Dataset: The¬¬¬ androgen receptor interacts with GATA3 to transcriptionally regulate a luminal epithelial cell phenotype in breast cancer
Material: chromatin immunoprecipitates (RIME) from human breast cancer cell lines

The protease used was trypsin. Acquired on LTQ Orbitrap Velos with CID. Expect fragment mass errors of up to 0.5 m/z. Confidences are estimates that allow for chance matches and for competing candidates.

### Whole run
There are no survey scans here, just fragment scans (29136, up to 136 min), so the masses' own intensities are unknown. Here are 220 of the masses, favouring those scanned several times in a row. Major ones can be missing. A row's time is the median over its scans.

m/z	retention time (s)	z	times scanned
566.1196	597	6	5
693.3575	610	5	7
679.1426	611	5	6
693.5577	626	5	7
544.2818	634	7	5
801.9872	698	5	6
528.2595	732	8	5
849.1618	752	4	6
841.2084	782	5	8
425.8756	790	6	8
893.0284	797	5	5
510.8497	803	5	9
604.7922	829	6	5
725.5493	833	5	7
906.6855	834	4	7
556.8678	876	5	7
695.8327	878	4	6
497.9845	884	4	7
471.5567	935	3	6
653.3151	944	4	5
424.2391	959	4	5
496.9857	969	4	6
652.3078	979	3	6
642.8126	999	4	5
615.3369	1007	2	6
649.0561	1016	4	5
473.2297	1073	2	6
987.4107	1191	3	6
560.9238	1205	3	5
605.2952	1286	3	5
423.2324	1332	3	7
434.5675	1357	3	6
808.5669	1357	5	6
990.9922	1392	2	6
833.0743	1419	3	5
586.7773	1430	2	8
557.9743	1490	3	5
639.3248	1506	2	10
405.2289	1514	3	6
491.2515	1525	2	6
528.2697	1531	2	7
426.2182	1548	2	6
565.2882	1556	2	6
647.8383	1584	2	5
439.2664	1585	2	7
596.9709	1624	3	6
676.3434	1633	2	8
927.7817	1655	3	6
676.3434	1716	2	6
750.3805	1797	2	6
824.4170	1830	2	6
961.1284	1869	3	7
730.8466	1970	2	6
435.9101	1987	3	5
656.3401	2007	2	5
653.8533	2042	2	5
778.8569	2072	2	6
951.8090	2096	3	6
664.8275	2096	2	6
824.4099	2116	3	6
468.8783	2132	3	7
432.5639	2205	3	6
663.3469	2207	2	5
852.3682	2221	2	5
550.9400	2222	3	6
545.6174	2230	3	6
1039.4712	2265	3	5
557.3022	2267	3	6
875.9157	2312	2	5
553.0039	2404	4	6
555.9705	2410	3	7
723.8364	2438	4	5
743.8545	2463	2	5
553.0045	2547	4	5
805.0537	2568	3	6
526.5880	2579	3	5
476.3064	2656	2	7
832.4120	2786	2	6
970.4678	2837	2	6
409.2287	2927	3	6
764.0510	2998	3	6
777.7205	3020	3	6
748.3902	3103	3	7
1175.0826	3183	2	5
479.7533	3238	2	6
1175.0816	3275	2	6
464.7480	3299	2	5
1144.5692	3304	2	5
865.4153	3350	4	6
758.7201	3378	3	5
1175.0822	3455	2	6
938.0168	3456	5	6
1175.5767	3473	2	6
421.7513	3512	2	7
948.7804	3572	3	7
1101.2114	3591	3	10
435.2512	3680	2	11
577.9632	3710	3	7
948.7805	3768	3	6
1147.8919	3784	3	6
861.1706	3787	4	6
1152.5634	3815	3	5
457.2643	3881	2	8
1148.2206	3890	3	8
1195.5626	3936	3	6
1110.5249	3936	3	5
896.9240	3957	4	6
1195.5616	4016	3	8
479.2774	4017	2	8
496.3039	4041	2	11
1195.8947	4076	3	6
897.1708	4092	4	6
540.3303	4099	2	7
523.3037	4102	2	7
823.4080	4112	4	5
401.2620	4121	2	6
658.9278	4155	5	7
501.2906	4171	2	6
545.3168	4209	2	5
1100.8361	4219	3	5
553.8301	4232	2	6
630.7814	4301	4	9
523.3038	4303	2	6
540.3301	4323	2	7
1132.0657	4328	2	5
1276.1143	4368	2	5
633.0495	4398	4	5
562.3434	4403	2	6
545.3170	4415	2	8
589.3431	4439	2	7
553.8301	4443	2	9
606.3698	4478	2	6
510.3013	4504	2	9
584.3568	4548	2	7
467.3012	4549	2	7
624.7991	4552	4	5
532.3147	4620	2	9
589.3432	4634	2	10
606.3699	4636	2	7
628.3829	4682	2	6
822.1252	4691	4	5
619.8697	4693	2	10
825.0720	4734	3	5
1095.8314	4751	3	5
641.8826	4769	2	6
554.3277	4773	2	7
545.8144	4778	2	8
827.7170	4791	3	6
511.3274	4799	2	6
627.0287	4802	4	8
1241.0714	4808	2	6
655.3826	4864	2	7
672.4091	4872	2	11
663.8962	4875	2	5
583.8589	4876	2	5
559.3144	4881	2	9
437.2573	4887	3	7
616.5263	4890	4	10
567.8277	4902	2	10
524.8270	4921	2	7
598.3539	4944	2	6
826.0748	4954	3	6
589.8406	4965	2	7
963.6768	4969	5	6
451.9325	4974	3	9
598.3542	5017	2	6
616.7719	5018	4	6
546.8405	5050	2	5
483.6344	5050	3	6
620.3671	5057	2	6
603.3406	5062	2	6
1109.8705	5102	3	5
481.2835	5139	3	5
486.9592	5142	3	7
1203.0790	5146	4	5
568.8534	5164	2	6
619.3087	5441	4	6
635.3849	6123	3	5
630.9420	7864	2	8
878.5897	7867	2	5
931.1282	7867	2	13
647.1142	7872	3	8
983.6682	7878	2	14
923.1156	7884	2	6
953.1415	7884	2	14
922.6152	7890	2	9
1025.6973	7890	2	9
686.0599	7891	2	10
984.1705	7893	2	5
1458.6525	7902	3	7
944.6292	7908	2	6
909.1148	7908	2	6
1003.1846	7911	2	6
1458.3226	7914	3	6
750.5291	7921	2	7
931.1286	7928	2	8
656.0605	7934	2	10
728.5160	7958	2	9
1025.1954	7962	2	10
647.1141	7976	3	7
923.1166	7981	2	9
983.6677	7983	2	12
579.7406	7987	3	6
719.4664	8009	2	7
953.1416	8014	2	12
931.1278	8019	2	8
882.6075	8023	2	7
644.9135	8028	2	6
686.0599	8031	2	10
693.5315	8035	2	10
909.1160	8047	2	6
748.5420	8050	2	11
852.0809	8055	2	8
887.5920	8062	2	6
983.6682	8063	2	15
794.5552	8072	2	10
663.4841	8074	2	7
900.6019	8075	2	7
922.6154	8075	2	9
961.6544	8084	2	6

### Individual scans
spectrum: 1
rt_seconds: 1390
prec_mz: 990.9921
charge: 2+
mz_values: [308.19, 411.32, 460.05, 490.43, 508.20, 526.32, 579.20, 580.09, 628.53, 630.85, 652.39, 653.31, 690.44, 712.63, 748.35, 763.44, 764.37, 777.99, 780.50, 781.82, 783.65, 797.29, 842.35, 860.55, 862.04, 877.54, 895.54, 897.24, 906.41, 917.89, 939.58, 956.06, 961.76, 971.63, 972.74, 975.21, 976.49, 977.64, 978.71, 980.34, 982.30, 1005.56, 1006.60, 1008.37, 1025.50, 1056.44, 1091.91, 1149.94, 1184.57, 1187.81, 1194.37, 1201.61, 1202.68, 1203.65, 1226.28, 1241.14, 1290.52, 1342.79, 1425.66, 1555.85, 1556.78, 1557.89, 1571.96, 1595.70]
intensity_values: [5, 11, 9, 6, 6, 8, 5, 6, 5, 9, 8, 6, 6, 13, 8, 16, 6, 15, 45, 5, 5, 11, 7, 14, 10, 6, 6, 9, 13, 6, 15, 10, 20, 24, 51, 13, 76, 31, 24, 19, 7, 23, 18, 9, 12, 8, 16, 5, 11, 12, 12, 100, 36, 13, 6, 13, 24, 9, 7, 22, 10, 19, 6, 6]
Rank 1: IGQQPQQPGAPPQQDYTK
Probability: 0.99
Protein: Far upstream element-binding protein 2 (KHSRP, Q92945)
Peak assignments: 411.32 y3; 508.20 y4-H2O; 526.32 y4; 652.39 b6; 763.44 b7-NH3; 777.99 y14 2+; 780.50 b7; 860.55 b8-NH3; 877.54 b8; 906.41 y16 2+ or a9; 976.49 y8; 977.64 y8 13C; 1005.56 b10; 1006.60 b10 13C; 1184.57 y11-NH3; 1201.61 y11; 1202.68 y11 13C

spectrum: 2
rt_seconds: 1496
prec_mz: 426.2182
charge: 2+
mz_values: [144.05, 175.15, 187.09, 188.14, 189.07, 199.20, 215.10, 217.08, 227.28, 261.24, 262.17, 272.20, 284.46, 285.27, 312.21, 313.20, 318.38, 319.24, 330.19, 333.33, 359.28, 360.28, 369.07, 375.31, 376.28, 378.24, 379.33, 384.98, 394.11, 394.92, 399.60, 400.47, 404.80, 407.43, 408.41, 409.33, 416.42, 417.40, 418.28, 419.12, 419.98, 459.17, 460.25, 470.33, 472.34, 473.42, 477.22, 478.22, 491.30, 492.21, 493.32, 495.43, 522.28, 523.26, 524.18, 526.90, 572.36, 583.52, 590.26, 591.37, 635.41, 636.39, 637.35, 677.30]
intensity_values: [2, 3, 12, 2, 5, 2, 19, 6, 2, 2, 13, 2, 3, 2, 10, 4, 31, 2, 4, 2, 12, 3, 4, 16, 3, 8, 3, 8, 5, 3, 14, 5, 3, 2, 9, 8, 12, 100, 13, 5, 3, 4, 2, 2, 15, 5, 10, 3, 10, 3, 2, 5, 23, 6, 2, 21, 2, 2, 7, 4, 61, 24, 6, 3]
Rank 1: DTLM[Oxidation]ISR
Probability: 0.99
Peak assignments: 175.15 y1; 189.07 a2; 217.08 b2; 262.17 y2; 312.21 b3-H2O; 318.38 y5 2+; 330.19 b3; 375.31 y3; 376.28 y3 13C; 417.40 precursor-H2O 2+; 459.17 b4-H2O; 460.25 b4-H2O 13C; 477.22 b4; 478.22 b4 13C; 522.28 y4; 523.26 y4 13C; 572.36 b5-H2O; 590.26 b5; 635.41 y5; 636.39 y5 13C; 677.30 b6

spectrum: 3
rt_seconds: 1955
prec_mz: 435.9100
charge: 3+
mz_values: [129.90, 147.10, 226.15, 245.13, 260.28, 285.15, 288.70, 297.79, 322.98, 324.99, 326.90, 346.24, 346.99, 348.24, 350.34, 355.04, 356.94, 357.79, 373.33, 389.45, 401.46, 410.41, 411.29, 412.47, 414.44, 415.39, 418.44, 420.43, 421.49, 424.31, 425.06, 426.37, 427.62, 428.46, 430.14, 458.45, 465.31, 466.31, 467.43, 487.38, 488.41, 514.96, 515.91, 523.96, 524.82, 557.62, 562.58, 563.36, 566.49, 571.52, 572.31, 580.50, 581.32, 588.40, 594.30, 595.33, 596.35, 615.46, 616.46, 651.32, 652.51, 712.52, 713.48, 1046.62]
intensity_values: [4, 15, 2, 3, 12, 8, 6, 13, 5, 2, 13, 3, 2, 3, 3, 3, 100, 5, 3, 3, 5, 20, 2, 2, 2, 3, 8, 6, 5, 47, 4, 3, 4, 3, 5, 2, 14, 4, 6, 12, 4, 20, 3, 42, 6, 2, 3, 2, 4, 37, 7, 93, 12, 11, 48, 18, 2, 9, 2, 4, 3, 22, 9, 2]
Rank 1: HLVDEPQNLIK
Probability: 0.99
Protein: Albumin (ALB, P02769, Bos taurus), a common contaminant
Peak assignments: 147.10 y1; 260.28 y2; 288.70 b5-H2O 2+; 297.79 b5 2+; 346.24 b6 2+; 350.34 b3; 356.94 y6 2+; 373.33 y3; 410.41 b7 2+; 465.31 b4; 466.31 b4 13C; 467.43 b8 2+; 487.38 y4; 488.41 y4 13C; 514.96 b9-H2O 2+; 523.96 b9 2+; 571.52 b10-H2O 2+; 580.50 b10 2+; 594.30 b5; 595.33 b5 13C; 615.46 y5; 616.46 y5 13C; 712.52 y6; 713.48 y6 13C; 1046.62 b9

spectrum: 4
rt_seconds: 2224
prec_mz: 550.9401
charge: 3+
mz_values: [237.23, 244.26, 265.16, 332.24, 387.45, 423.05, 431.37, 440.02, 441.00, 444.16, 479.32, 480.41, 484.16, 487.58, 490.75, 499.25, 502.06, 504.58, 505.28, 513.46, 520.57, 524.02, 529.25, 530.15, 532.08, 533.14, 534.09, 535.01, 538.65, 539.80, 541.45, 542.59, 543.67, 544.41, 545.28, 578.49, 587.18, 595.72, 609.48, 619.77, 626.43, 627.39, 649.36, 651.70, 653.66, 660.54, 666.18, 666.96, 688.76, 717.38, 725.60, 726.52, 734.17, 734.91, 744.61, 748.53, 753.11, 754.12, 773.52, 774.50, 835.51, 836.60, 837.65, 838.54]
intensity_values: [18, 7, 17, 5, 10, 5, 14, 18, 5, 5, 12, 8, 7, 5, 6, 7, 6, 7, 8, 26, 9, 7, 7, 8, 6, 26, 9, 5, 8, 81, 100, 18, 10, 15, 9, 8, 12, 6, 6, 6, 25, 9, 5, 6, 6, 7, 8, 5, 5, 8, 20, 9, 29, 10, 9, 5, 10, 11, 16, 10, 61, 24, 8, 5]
Rank 1: AITHLNNNFM[Oxidation]FGQK
Probability: 0.99
Protein: Heterogeneous nuclear ribonucleoprotein L (HNRNPL, P14866)
Peak assignments: 332.24 y3; 387.45 y6 2+; 440.02 b8 2+; 479.32 y4; 513.46 b9 2+; 587.18 b10 2+; 626.43 y5; 627.39 y5 13C; 660.54 b11 2+; 734.17 y12 2+; 753.11 b13 2+; 773.52 y6; 774.50 y6 13C

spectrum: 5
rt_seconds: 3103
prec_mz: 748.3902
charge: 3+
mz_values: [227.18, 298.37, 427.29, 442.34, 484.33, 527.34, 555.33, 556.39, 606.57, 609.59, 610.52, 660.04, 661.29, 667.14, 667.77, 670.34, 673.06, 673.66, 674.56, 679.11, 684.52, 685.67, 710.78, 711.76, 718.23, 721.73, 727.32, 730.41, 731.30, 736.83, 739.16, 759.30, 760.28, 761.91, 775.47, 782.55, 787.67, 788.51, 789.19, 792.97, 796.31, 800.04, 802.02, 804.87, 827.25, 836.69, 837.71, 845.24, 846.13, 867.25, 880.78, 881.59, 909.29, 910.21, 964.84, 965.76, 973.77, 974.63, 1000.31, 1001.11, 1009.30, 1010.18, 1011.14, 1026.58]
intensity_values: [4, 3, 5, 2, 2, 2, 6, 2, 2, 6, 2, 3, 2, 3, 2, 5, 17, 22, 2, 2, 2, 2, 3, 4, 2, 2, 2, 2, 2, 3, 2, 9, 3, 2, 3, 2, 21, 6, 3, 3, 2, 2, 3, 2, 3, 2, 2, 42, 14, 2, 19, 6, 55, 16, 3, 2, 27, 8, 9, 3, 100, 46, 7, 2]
Rank 1: IIAEGAN[Deamidated]GPTTPEADKIFLER
Probability: 0.98
Protein: Glutamate dehydrogenase 1, mitochondrial (GLUD1, P00367) (or a close relative)
Peak assignments: 227.18 b2; 298.37 b3; 427.29 b4; 555.33 b6; 556.39 b6 13C; 609.59 y10 2+; 660.04 y11 2+; 670.34 b7; 673.06 y19 3+; 727.32 b8; 759.30 y13 2+; 787.67 y14 2+; 845.24 y15 2+; 880.78 y16 2+; 909.29 y17 2+; 973.77 y18 2+; 1000.31 y19-H2O 2+ or y19-NH3 2+; 1009.30 y19 2+; 1026.58 b11

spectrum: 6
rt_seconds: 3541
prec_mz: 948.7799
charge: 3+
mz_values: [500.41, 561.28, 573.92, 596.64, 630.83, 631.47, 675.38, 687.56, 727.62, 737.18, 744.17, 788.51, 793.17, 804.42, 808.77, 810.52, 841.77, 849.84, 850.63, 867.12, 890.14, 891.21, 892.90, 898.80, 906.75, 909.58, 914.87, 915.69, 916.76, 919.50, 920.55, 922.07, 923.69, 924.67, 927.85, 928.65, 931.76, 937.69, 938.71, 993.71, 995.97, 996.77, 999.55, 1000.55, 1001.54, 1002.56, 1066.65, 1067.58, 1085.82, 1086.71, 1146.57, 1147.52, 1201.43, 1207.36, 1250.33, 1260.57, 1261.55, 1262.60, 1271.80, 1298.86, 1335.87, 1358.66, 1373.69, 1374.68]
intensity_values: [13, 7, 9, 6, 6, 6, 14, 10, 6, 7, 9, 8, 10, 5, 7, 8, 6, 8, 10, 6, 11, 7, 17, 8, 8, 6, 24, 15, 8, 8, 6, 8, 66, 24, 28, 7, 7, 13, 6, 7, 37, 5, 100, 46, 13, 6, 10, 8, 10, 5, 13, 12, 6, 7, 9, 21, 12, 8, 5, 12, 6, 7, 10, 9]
Rank 1: FNKDQQSAFYEILNM[Oxidation]PNLNEEQR
Probability: 0.99
Protein: Immunoglobulin G-binding protein A (spa, P38507, Staphylococcus aureus), a common contaminant
Peak assignments: 500.41 y8 2+; 561.28 y4; 573.92 y9 2+; 630.83 y10 2+; 675.38 y5; 687.56 y11 2+; 744.17 y12 2+; 788.51 y6; 793.17 b13 2+; 890.14 y14 2+; 919.50 b8; 920.55 b8 13C; 923.69 b15 2+; 999.55 y8; 1000.55 y8 13C; 1066.65 b9; 1067.58 b9 13C; 1085.82 b18 2+; 1146.57 y9; 1147.52 y9 13C; 1260.57 y10; 1261.55 y10 13C; 1271.80 b21 2+; 1335.87 b22 2+; 1358.66 b11; 1373.69 y11; 1374.68 y11 13C

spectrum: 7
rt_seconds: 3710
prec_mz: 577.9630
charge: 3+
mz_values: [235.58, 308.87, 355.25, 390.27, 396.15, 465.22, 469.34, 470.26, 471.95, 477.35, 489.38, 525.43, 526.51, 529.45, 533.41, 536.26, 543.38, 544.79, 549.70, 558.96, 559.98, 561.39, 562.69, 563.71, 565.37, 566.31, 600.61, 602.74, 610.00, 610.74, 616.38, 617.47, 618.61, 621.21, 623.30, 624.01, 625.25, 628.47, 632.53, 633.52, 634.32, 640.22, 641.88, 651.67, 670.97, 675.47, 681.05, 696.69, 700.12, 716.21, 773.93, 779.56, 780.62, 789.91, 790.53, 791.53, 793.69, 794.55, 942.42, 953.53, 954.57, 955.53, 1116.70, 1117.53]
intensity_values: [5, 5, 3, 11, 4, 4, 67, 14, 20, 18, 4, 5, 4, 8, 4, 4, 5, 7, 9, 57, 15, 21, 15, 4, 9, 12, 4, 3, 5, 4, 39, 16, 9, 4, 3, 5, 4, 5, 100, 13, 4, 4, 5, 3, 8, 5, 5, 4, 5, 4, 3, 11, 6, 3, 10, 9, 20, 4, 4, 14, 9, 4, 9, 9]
Rank 1: DHVLPIDYYFPPQK
Probability: 0.99
Protein: Androgen receptor (AR, P10275)
Peak assignments: 308.87 y5 2+; 355.25 y3-NH3; 390.27 y6 2+; 469.34 y4; 470.26 y4 13C; 471.95 y7 2+; 477.35 b8 2+; 529.45 y8 2+; 558.96 b9 2+; 616.38 y5; 617.47 y5 13C; 632.53 b10 2+; 675.47 b6; 681.05 b11 2+; 779.56 y6; 780.62 y6 13C; 790.53 b7; 793.69 b13 2+; 953.53 b8; 954.57 b8 13C; 1116.70 b9

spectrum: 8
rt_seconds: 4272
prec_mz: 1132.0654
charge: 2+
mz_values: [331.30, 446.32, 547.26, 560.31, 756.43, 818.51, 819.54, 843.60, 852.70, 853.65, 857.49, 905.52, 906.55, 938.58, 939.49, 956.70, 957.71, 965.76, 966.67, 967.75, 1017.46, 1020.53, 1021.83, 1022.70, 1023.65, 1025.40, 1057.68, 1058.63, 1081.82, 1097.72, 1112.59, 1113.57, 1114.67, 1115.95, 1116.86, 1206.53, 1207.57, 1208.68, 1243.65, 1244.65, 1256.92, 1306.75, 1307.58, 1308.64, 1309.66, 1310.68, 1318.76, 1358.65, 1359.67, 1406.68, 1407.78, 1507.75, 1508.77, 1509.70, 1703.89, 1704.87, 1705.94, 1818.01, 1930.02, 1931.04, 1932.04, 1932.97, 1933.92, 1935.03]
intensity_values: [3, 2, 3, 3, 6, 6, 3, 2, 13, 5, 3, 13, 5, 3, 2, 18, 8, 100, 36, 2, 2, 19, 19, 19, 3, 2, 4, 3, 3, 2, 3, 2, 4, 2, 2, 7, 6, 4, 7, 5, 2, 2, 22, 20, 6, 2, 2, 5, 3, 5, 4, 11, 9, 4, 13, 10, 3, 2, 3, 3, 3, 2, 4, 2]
Rank 1: GYLPEPVTVTWN[Deamidated]SGTLTN[Deamidated]GVR
Probability: 0.99
Peak assignments: 331.30 y3; 446.32 y4; 547.26 y5; 560.31 b5; 756.43 b7; 818.51 y8; 819.54 y8 13C; 852.70 y16 2+; 857.49 b8; 905.52 y9; 906.55 y9 13C; 938.58 b9-H2O; 956.70 y18-H2O 2+ or b9; 965.76 y18 2+; 1020.53 y10; 1021.83 y19 2+; 1057.68 b10; 1058.63 b10 13C; 1206.53 y11; 1207.57 y11 13C; 1243.65 b11; 1244.65 b11 13C; 1307.58 y12; 1308.64 y12 13C; 1358.65 b12; 1359.67 b12 13C; 1406.68 y13; 1407.78 y13 13C; 1507.75 y14; 1508.77 y14 13C; 1703.89 y16; 1704.87 y16 13C; 1818.01 b17; 1930.02 y18; 1931.04 y18 13C; 1932.97 b18

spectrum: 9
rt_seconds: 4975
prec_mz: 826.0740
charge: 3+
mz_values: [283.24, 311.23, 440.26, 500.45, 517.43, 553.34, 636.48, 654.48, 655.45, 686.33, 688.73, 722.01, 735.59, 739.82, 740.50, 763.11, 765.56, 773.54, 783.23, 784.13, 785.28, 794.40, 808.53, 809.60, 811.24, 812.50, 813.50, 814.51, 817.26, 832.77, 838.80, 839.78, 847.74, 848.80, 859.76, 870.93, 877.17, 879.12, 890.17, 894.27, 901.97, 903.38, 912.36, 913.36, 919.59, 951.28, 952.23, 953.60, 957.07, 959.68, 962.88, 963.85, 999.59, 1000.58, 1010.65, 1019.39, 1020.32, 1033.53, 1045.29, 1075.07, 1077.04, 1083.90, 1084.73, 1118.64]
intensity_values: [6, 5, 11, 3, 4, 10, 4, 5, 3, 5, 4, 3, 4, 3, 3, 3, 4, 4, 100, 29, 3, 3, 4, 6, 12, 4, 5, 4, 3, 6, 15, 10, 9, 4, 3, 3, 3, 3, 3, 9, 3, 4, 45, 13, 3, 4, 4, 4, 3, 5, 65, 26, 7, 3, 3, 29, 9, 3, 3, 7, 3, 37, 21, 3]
Rank 1: YFEITEEPPYIHFLNTFTSK
Probability: 0.90
Protein: Coronin-1B (CORO1B, Q9BR76)
Peak assignments: 283.24 a2; 311.23 b2; 440.26 b3; 553.34 b4; 654.48 b5; 655.45 b5 13C; 783.23 y13 2+ or b6; 838.80 y14-H2O 2+ or y14-NH3 2+; 847.74 y14 2+; 894.27 b7-H2O; 912.36 y15 2+ or b7; 962.88 y16 2+; 1019.39 y17 2+; 1083.90 y18 2+

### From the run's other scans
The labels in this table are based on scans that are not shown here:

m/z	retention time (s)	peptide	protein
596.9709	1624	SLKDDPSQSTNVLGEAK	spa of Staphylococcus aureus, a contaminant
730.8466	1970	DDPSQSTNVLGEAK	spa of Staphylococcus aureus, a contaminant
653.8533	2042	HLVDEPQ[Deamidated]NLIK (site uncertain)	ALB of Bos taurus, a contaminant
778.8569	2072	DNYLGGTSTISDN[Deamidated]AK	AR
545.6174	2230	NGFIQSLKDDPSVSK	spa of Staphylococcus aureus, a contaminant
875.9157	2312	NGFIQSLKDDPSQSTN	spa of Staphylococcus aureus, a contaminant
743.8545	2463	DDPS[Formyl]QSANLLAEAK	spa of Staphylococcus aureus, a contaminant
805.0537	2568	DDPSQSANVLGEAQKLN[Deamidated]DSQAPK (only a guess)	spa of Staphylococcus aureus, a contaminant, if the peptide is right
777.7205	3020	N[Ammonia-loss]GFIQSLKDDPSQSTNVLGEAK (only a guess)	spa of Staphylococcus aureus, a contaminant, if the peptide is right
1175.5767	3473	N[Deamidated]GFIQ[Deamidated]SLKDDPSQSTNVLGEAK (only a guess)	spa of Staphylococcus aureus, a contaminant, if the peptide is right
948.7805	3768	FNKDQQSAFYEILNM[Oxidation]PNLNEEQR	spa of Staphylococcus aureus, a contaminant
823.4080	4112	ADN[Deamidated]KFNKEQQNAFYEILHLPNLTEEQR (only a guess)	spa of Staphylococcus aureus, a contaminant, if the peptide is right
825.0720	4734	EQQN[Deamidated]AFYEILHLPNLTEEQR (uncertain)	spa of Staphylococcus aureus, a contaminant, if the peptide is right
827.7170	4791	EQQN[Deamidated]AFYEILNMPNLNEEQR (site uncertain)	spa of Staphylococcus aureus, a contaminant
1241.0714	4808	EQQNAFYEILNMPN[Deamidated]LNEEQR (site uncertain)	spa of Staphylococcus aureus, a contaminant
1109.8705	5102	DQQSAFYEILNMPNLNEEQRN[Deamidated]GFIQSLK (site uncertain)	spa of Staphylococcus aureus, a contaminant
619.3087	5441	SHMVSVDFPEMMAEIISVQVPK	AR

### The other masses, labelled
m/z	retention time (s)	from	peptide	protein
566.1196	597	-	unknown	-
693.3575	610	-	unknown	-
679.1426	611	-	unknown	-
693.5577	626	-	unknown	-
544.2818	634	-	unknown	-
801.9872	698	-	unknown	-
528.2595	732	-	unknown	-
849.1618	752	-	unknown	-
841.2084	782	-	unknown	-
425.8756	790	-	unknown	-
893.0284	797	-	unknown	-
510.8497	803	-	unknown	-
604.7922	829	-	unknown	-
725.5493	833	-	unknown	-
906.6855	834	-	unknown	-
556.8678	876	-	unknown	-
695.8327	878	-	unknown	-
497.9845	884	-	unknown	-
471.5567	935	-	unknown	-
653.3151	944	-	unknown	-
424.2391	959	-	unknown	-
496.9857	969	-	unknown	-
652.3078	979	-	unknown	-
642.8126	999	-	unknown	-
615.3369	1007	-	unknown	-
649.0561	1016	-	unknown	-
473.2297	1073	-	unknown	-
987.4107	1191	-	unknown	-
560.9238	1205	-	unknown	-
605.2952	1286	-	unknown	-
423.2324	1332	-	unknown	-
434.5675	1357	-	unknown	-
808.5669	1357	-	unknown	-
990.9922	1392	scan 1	IGQQPQQPGAPPQQDYTK	KHSRP
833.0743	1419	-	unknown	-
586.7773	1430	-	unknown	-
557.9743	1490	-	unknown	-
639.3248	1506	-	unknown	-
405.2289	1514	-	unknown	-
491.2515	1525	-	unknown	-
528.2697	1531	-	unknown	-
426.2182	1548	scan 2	DTLM[Oxidation]ISR	-
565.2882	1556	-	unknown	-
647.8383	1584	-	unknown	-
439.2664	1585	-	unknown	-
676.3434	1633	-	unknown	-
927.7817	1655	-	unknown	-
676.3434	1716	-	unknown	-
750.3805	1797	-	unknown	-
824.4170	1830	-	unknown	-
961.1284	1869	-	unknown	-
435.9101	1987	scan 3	HLVDEPQNLIK	ALB of Bos taurus, a contaminant
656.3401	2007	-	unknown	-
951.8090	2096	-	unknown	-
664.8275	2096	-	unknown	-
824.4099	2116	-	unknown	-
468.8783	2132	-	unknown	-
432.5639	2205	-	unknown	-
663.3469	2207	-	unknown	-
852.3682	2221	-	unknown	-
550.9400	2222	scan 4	AITHLNNNFM[Oxidation]FGQK	HNRNPL
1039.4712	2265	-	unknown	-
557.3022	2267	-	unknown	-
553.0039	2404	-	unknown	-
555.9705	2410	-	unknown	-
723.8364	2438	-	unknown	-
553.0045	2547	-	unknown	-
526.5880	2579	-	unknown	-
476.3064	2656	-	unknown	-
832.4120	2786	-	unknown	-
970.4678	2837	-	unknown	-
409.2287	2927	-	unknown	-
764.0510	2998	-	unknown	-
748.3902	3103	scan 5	IIAEGAN[Deamidated]GPTTPEADKIFLER	GLUD1 (or a close relative)
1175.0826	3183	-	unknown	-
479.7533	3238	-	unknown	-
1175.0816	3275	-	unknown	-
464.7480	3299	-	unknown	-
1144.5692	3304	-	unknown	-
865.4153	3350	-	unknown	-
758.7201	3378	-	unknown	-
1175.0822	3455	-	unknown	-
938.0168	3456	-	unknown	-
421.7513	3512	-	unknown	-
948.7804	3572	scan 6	FNKDQQSAFYEILNM[Oxidation]PNLNEEQR	spa of Staphylococcus aureus, a contaminant
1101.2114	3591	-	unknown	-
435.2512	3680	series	likely a PEG-type polymer or detergent, one of a series with steps of C2H4O	-
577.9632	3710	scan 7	DHVLPIDYYFPPQK	AR
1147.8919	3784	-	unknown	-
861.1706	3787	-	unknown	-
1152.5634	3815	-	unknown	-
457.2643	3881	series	likely a PEG-type polymer or detergent, one of a series with steps of C2H4O	-
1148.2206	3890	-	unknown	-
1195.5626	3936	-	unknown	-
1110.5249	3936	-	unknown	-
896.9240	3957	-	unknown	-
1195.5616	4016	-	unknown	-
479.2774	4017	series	likely a PEG-type polymer or detergent, one of a series with steps of C2H4O	-
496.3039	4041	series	likely a PEG-type polymer or detergent, one of a series with steps of C2H4O	-
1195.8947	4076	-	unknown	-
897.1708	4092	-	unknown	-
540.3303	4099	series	likely a PEG-type polymer or detergent, one of a series with steps of C2H4O	-
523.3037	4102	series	likely a PEG-type polymer or detergent, one of a series with steps of C2H4O	-
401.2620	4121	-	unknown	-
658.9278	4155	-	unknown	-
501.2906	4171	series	likely a PEG-type polymer or detergent, one of a series with steps of C2H4O	-
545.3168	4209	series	likely a PEG-type polymer or detergent, one of a series with steps of C2H4O	-
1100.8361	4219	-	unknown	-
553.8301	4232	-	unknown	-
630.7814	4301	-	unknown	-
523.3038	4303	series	likely a PEG-type polymer or detergent, one of a series with steps of C2H4O	-
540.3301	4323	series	likely a PEG-type polymer or detergent, one of a series with steps of C2H4O	-
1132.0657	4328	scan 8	GYLPEPVTVTWN[Deamidated]SGTLTN[Deamidated]GVR	-
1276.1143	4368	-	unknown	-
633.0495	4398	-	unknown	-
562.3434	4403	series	likely a PEG-type polymer or detergent, one of a series with steps of C2H4O	-
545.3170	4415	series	likely a PEG-type polymer or detergent, one of a series with steps of C2H4O	-
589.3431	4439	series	likely a PEG-type polymer or detergent, one of a series with steps of C2H4O	-
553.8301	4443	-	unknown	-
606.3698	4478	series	likely a PEG-type polymer or detergent, one of a series with steps of C2H4O	-
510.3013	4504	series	likely a PEG-type polymer or detergent, one of a series with steps of C2H4O	-
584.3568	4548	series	likely a PEG-type polymer or detergent, one of a series with steps of C2H4O	-
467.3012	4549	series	likely a PEG-type polymer or detergent, one of a series with steps of C2H4O	-
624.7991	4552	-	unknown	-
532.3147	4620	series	likely a PEG-type polymer or detergent, one of a series with steps of C2H4O	-
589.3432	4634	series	likely a PEG-type polymer or detergent, one of a series with steps of C2H4O	-
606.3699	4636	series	likely a PEG-type polymer or detergent, one of a series with steps of C2H4O	-
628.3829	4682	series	likely a PEG-type polymer or detergent, one of a series with steps of C2H4O	-
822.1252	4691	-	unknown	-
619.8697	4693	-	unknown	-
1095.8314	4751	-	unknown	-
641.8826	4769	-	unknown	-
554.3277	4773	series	likely a PEG-type polymer or detergent, one of a series with steps of C2H4O	-
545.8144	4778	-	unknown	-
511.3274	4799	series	likely a PEG-type polymer or detergent, one of a series with steps of C2H4O	-
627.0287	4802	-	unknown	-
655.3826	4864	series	likely a PEG-type polymer or detergent, one of a series with steps of C2H4O	-
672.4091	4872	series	likely a PEG-type polymer or detergent, one of a series with steps of C2H4O	-
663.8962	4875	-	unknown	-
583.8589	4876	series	likely a PEG-type polymer or detergent, one of a series with steps of C2H4O	-
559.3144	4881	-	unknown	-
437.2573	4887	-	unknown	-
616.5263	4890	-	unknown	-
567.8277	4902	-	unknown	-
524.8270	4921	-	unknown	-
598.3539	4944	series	likely a PEG-type polymer or detergent, one of a series with steps of C2H4O	-
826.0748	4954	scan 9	YFEITEEPPYIHFLNTFTSK	CORO1B
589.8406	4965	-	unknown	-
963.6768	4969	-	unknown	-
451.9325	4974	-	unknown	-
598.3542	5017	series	likely a PEG-type polymer or detergent, one of a series with steps of C2H4O	-
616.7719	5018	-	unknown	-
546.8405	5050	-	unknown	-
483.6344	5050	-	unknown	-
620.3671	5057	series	likely a PEG-type polymer or detergent, one of a series with steps of C2H4O	-
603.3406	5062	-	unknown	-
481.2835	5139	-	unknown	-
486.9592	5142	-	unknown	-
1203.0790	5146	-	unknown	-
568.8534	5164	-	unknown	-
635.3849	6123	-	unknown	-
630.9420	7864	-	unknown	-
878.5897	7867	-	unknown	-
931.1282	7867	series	likely a PEG-type polymer or detergent, one of a series with steps of C2H4O	-
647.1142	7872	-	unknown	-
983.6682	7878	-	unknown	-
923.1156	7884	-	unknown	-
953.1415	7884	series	likely a PEG-type polymer or detergent, one of a series with steps of C2H4O	-
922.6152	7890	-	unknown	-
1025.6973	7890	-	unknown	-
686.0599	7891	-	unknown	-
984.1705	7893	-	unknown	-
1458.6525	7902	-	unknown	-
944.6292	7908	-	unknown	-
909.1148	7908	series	likely a PEG-type polymer or detergent, one of a series with steps of C2H4O	-
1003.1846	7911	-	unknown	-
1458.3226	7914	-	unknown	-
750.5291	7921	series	likely a PEG-type polymer or detergent, one of a series with steps of C2H4O	-
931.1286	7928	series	likely a PEG-type polymer or detergent, one of a series with steps of C2H4O	-
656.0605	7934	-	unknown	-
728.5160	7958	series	likely a PEG-type polymer or detergent, one of a series with steps of C2H4O	-
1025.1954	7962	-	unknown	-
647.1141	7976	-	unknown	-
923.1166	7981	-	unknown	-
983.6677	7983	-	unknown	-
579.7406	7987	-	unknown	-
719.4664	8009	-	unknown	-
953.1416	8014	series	likely a PEG-type polymer or detergent, one of a series with steps of C2H4O	-
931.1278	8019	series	likely a PEG-type polymer or detergent, one of a series with steps of C2H4O	-
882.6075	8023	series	likely a PEG-type polymer or detergent, one of a series with steps of C2H4O	-
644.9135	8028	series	likely a PEG-type polymer or detergent, one of a series with steps of C2H4O	-
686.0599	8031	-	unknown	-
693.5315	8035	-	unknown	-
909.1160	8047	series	likely a PEG-type polymer or detergent, one of a series with steps of C2H4O	-
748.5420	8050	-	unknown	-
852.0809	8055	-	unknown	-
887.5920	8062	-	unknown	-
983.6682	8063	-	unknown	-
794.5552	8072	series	likely a PEG-type polymer or detergent, one of a series with steps of C2H4O	-
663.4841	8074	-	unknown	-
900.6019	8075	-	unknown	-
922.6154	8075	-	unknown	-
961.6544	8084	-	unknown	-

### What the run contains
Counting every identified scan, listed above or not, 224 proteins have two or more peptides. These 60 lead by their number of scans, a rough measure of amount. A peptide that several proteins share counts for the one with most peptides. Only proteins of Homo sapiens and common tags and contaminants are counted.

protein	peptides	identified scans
Immunoglobulin G-binding protein A (spa, P38507, Staphylococcus aureus), a common contaminant	108	918
Androgen receptor (AR, P10275)	27	100
Serine protease 1 (PRSS1, P00760, Bos taurus), a common contaminant	18	82
Heat shock protein HSP 90-alpha (HSP90AA1, P07900)	26	69
Albumin (ALB, P02769, Bos taurus), a common contaminant	21	69
Keratin, type I cytoskeletal 10 (KRT10, P13645), a common contaminant	25	66
Keratin, type II cytoskeletal 1 (KRT1, P04264), a common contaminant	25	63
Heterogeneous nuclear ribonucleoprotein L (HNRNPL, P14866)	15	61
Heterogeneous nuclear ribonucleoproteins A2/B1 (HNRNPA2B1, P22626)	17	55
Keratin, type I cytoskeletal 19 (KRT19, P08727)	19	50
Prelamin-A/C (LMNA, P02545)	20	47
Fatty acid synthase (FASN, P49327)	27	46
Keratin, type II cytoskeletal 8 (KRT8, P05787)	21	45
ETS domain-containing transcription factor ERF (ERF, P50548)	17	45
Glutamate dehydrogenase 1, mitochondrial (GLUD1, P00367)	14	45
Heterogeneous nuclear ribonucleoprotein K (HNRNPK, P61978)	15	41
Glycogen [starch] synthase, muscle (GYS1, P13807)	15	34
Transcription intermediary factor 1-beta (TRIM28, Q13263)	16	33
Poly [ADP-ribose] polymerase 1 (PARP1, P09874)	19	32
Carbonic anhydrase 2 (CA2, P00921, Bos taurus), a common contaminant	13	32
Keratin, type II cytoskeletal 2 epidermal (KRT2, P35908), a common contaminant	16	31
Heterogeneous nuclear ribonucleoprotein M (HNRNPM, P52272)	16	30
Heterogeneous nuclear ribonucleoprotein U (HNRNPU, Q00839)	15	29
Coronin-1B (CORO1B, Q9BR76)	13	29
Splicing factor, proline- and glutamine-rich (SFPQ, P23246)	12	28
Far upstream element-binding protein 2 (KHSRP, Q92945)	10	28
ATP-dependent RNA helicase A (DHX9, Q08211)	15	26
Probable ATP-dependent RNA helicase DDX17 (DDX17, Q92841)	13	26
Keratin, type I cytoskeletal 18 (KRT18, P05783)	14	25
Peptidyl-prolyl cis-trans isomerase FKBP4 (FKBP4, Q02790)	14	25
Alpha-S1-casein (CSN1S1, P02662, Bos taurus), a common contaminant	8	25
Heterogeneous nuclear ribonucleoprotein A1 (HNRNPA1, P09651)	11	24
Ataxin-2-like protein (ATXN2L, Q8WWM7)	14	23
Heterogeneous nuclear ribonucleoprotein F (HNRNPF, P52597)	11	23
Keratin, type I cytoskeletal 9 (KRT9, P35527), a common contaminant	10	22
Actin, cytoplasmic 2 (ACTG1, P63261) (or a close relative)	9	22
Regulator of chromosome condensation (RCC1, P18754)	8	21
Heat shock protein HSP 90-beta (HSP90AB1, P08238)	10	20
Heterogeneous nuclear ribonucleoprotein A3 (HNRNPA3, P51991)	10	20
Heat shock cognate 71 kDa protein (HSPA8, P11142)	11	19
Polypyrimidine tract-binding protein 1 (PTBP1, P26599)	10	19
Non-POU domain-containing octamer-binding protein (NONO, Q15233)	9	19
Nucleolar protein 56 (NOP56, O00567)	10	18
Collagen alpha-1(I) chain (COL1A1, P02452)	9	17
Matrin-3 (MATR3, P43243)	9	17
Histone H2A type 1-D (H2AC7, P20671) (or a close relative)	7	17
DNA-dependent protein kinase catalytic subunit (PRKDC, P78527)	11	16
Heterogeneous nuclear ribonucleoproteins C1/C2 (HNRNPC, P07910)	10	16
RNA-binding protein 10 (RBM10, P98175)	10	16
Cell cycle and apoptosis regulator protein 2 (CCAR2, Q8N163)	9	16
Histone H4 (H4C1, P62805)	7	16
RNA-binding protein 14 (RBM14, Q96PK6)	9	15
Peroxiredoxin-1 (PRDX1, Q06830)	8	15
RNA-binding protein EWS (EWSR1, Q01844)	5	15
Interleukin enhancer-binding factor 3 (ILF3, Q12906)	9	14
B-cell CLL/lymphoma 9 protein (BCL9, O00512)	7	14
Nucleolin (NCL, P19338)	7	14
Peptidyl-prolyl cis-trans isomerase A (PPIA, P62937)	6	14
Heterogeneous nuclear ribonucleoprotein A/B (HNRNPAB, Q99729)	6	14
Polyadenylate-binding protein 1 (PABPC1, P11940)	8	13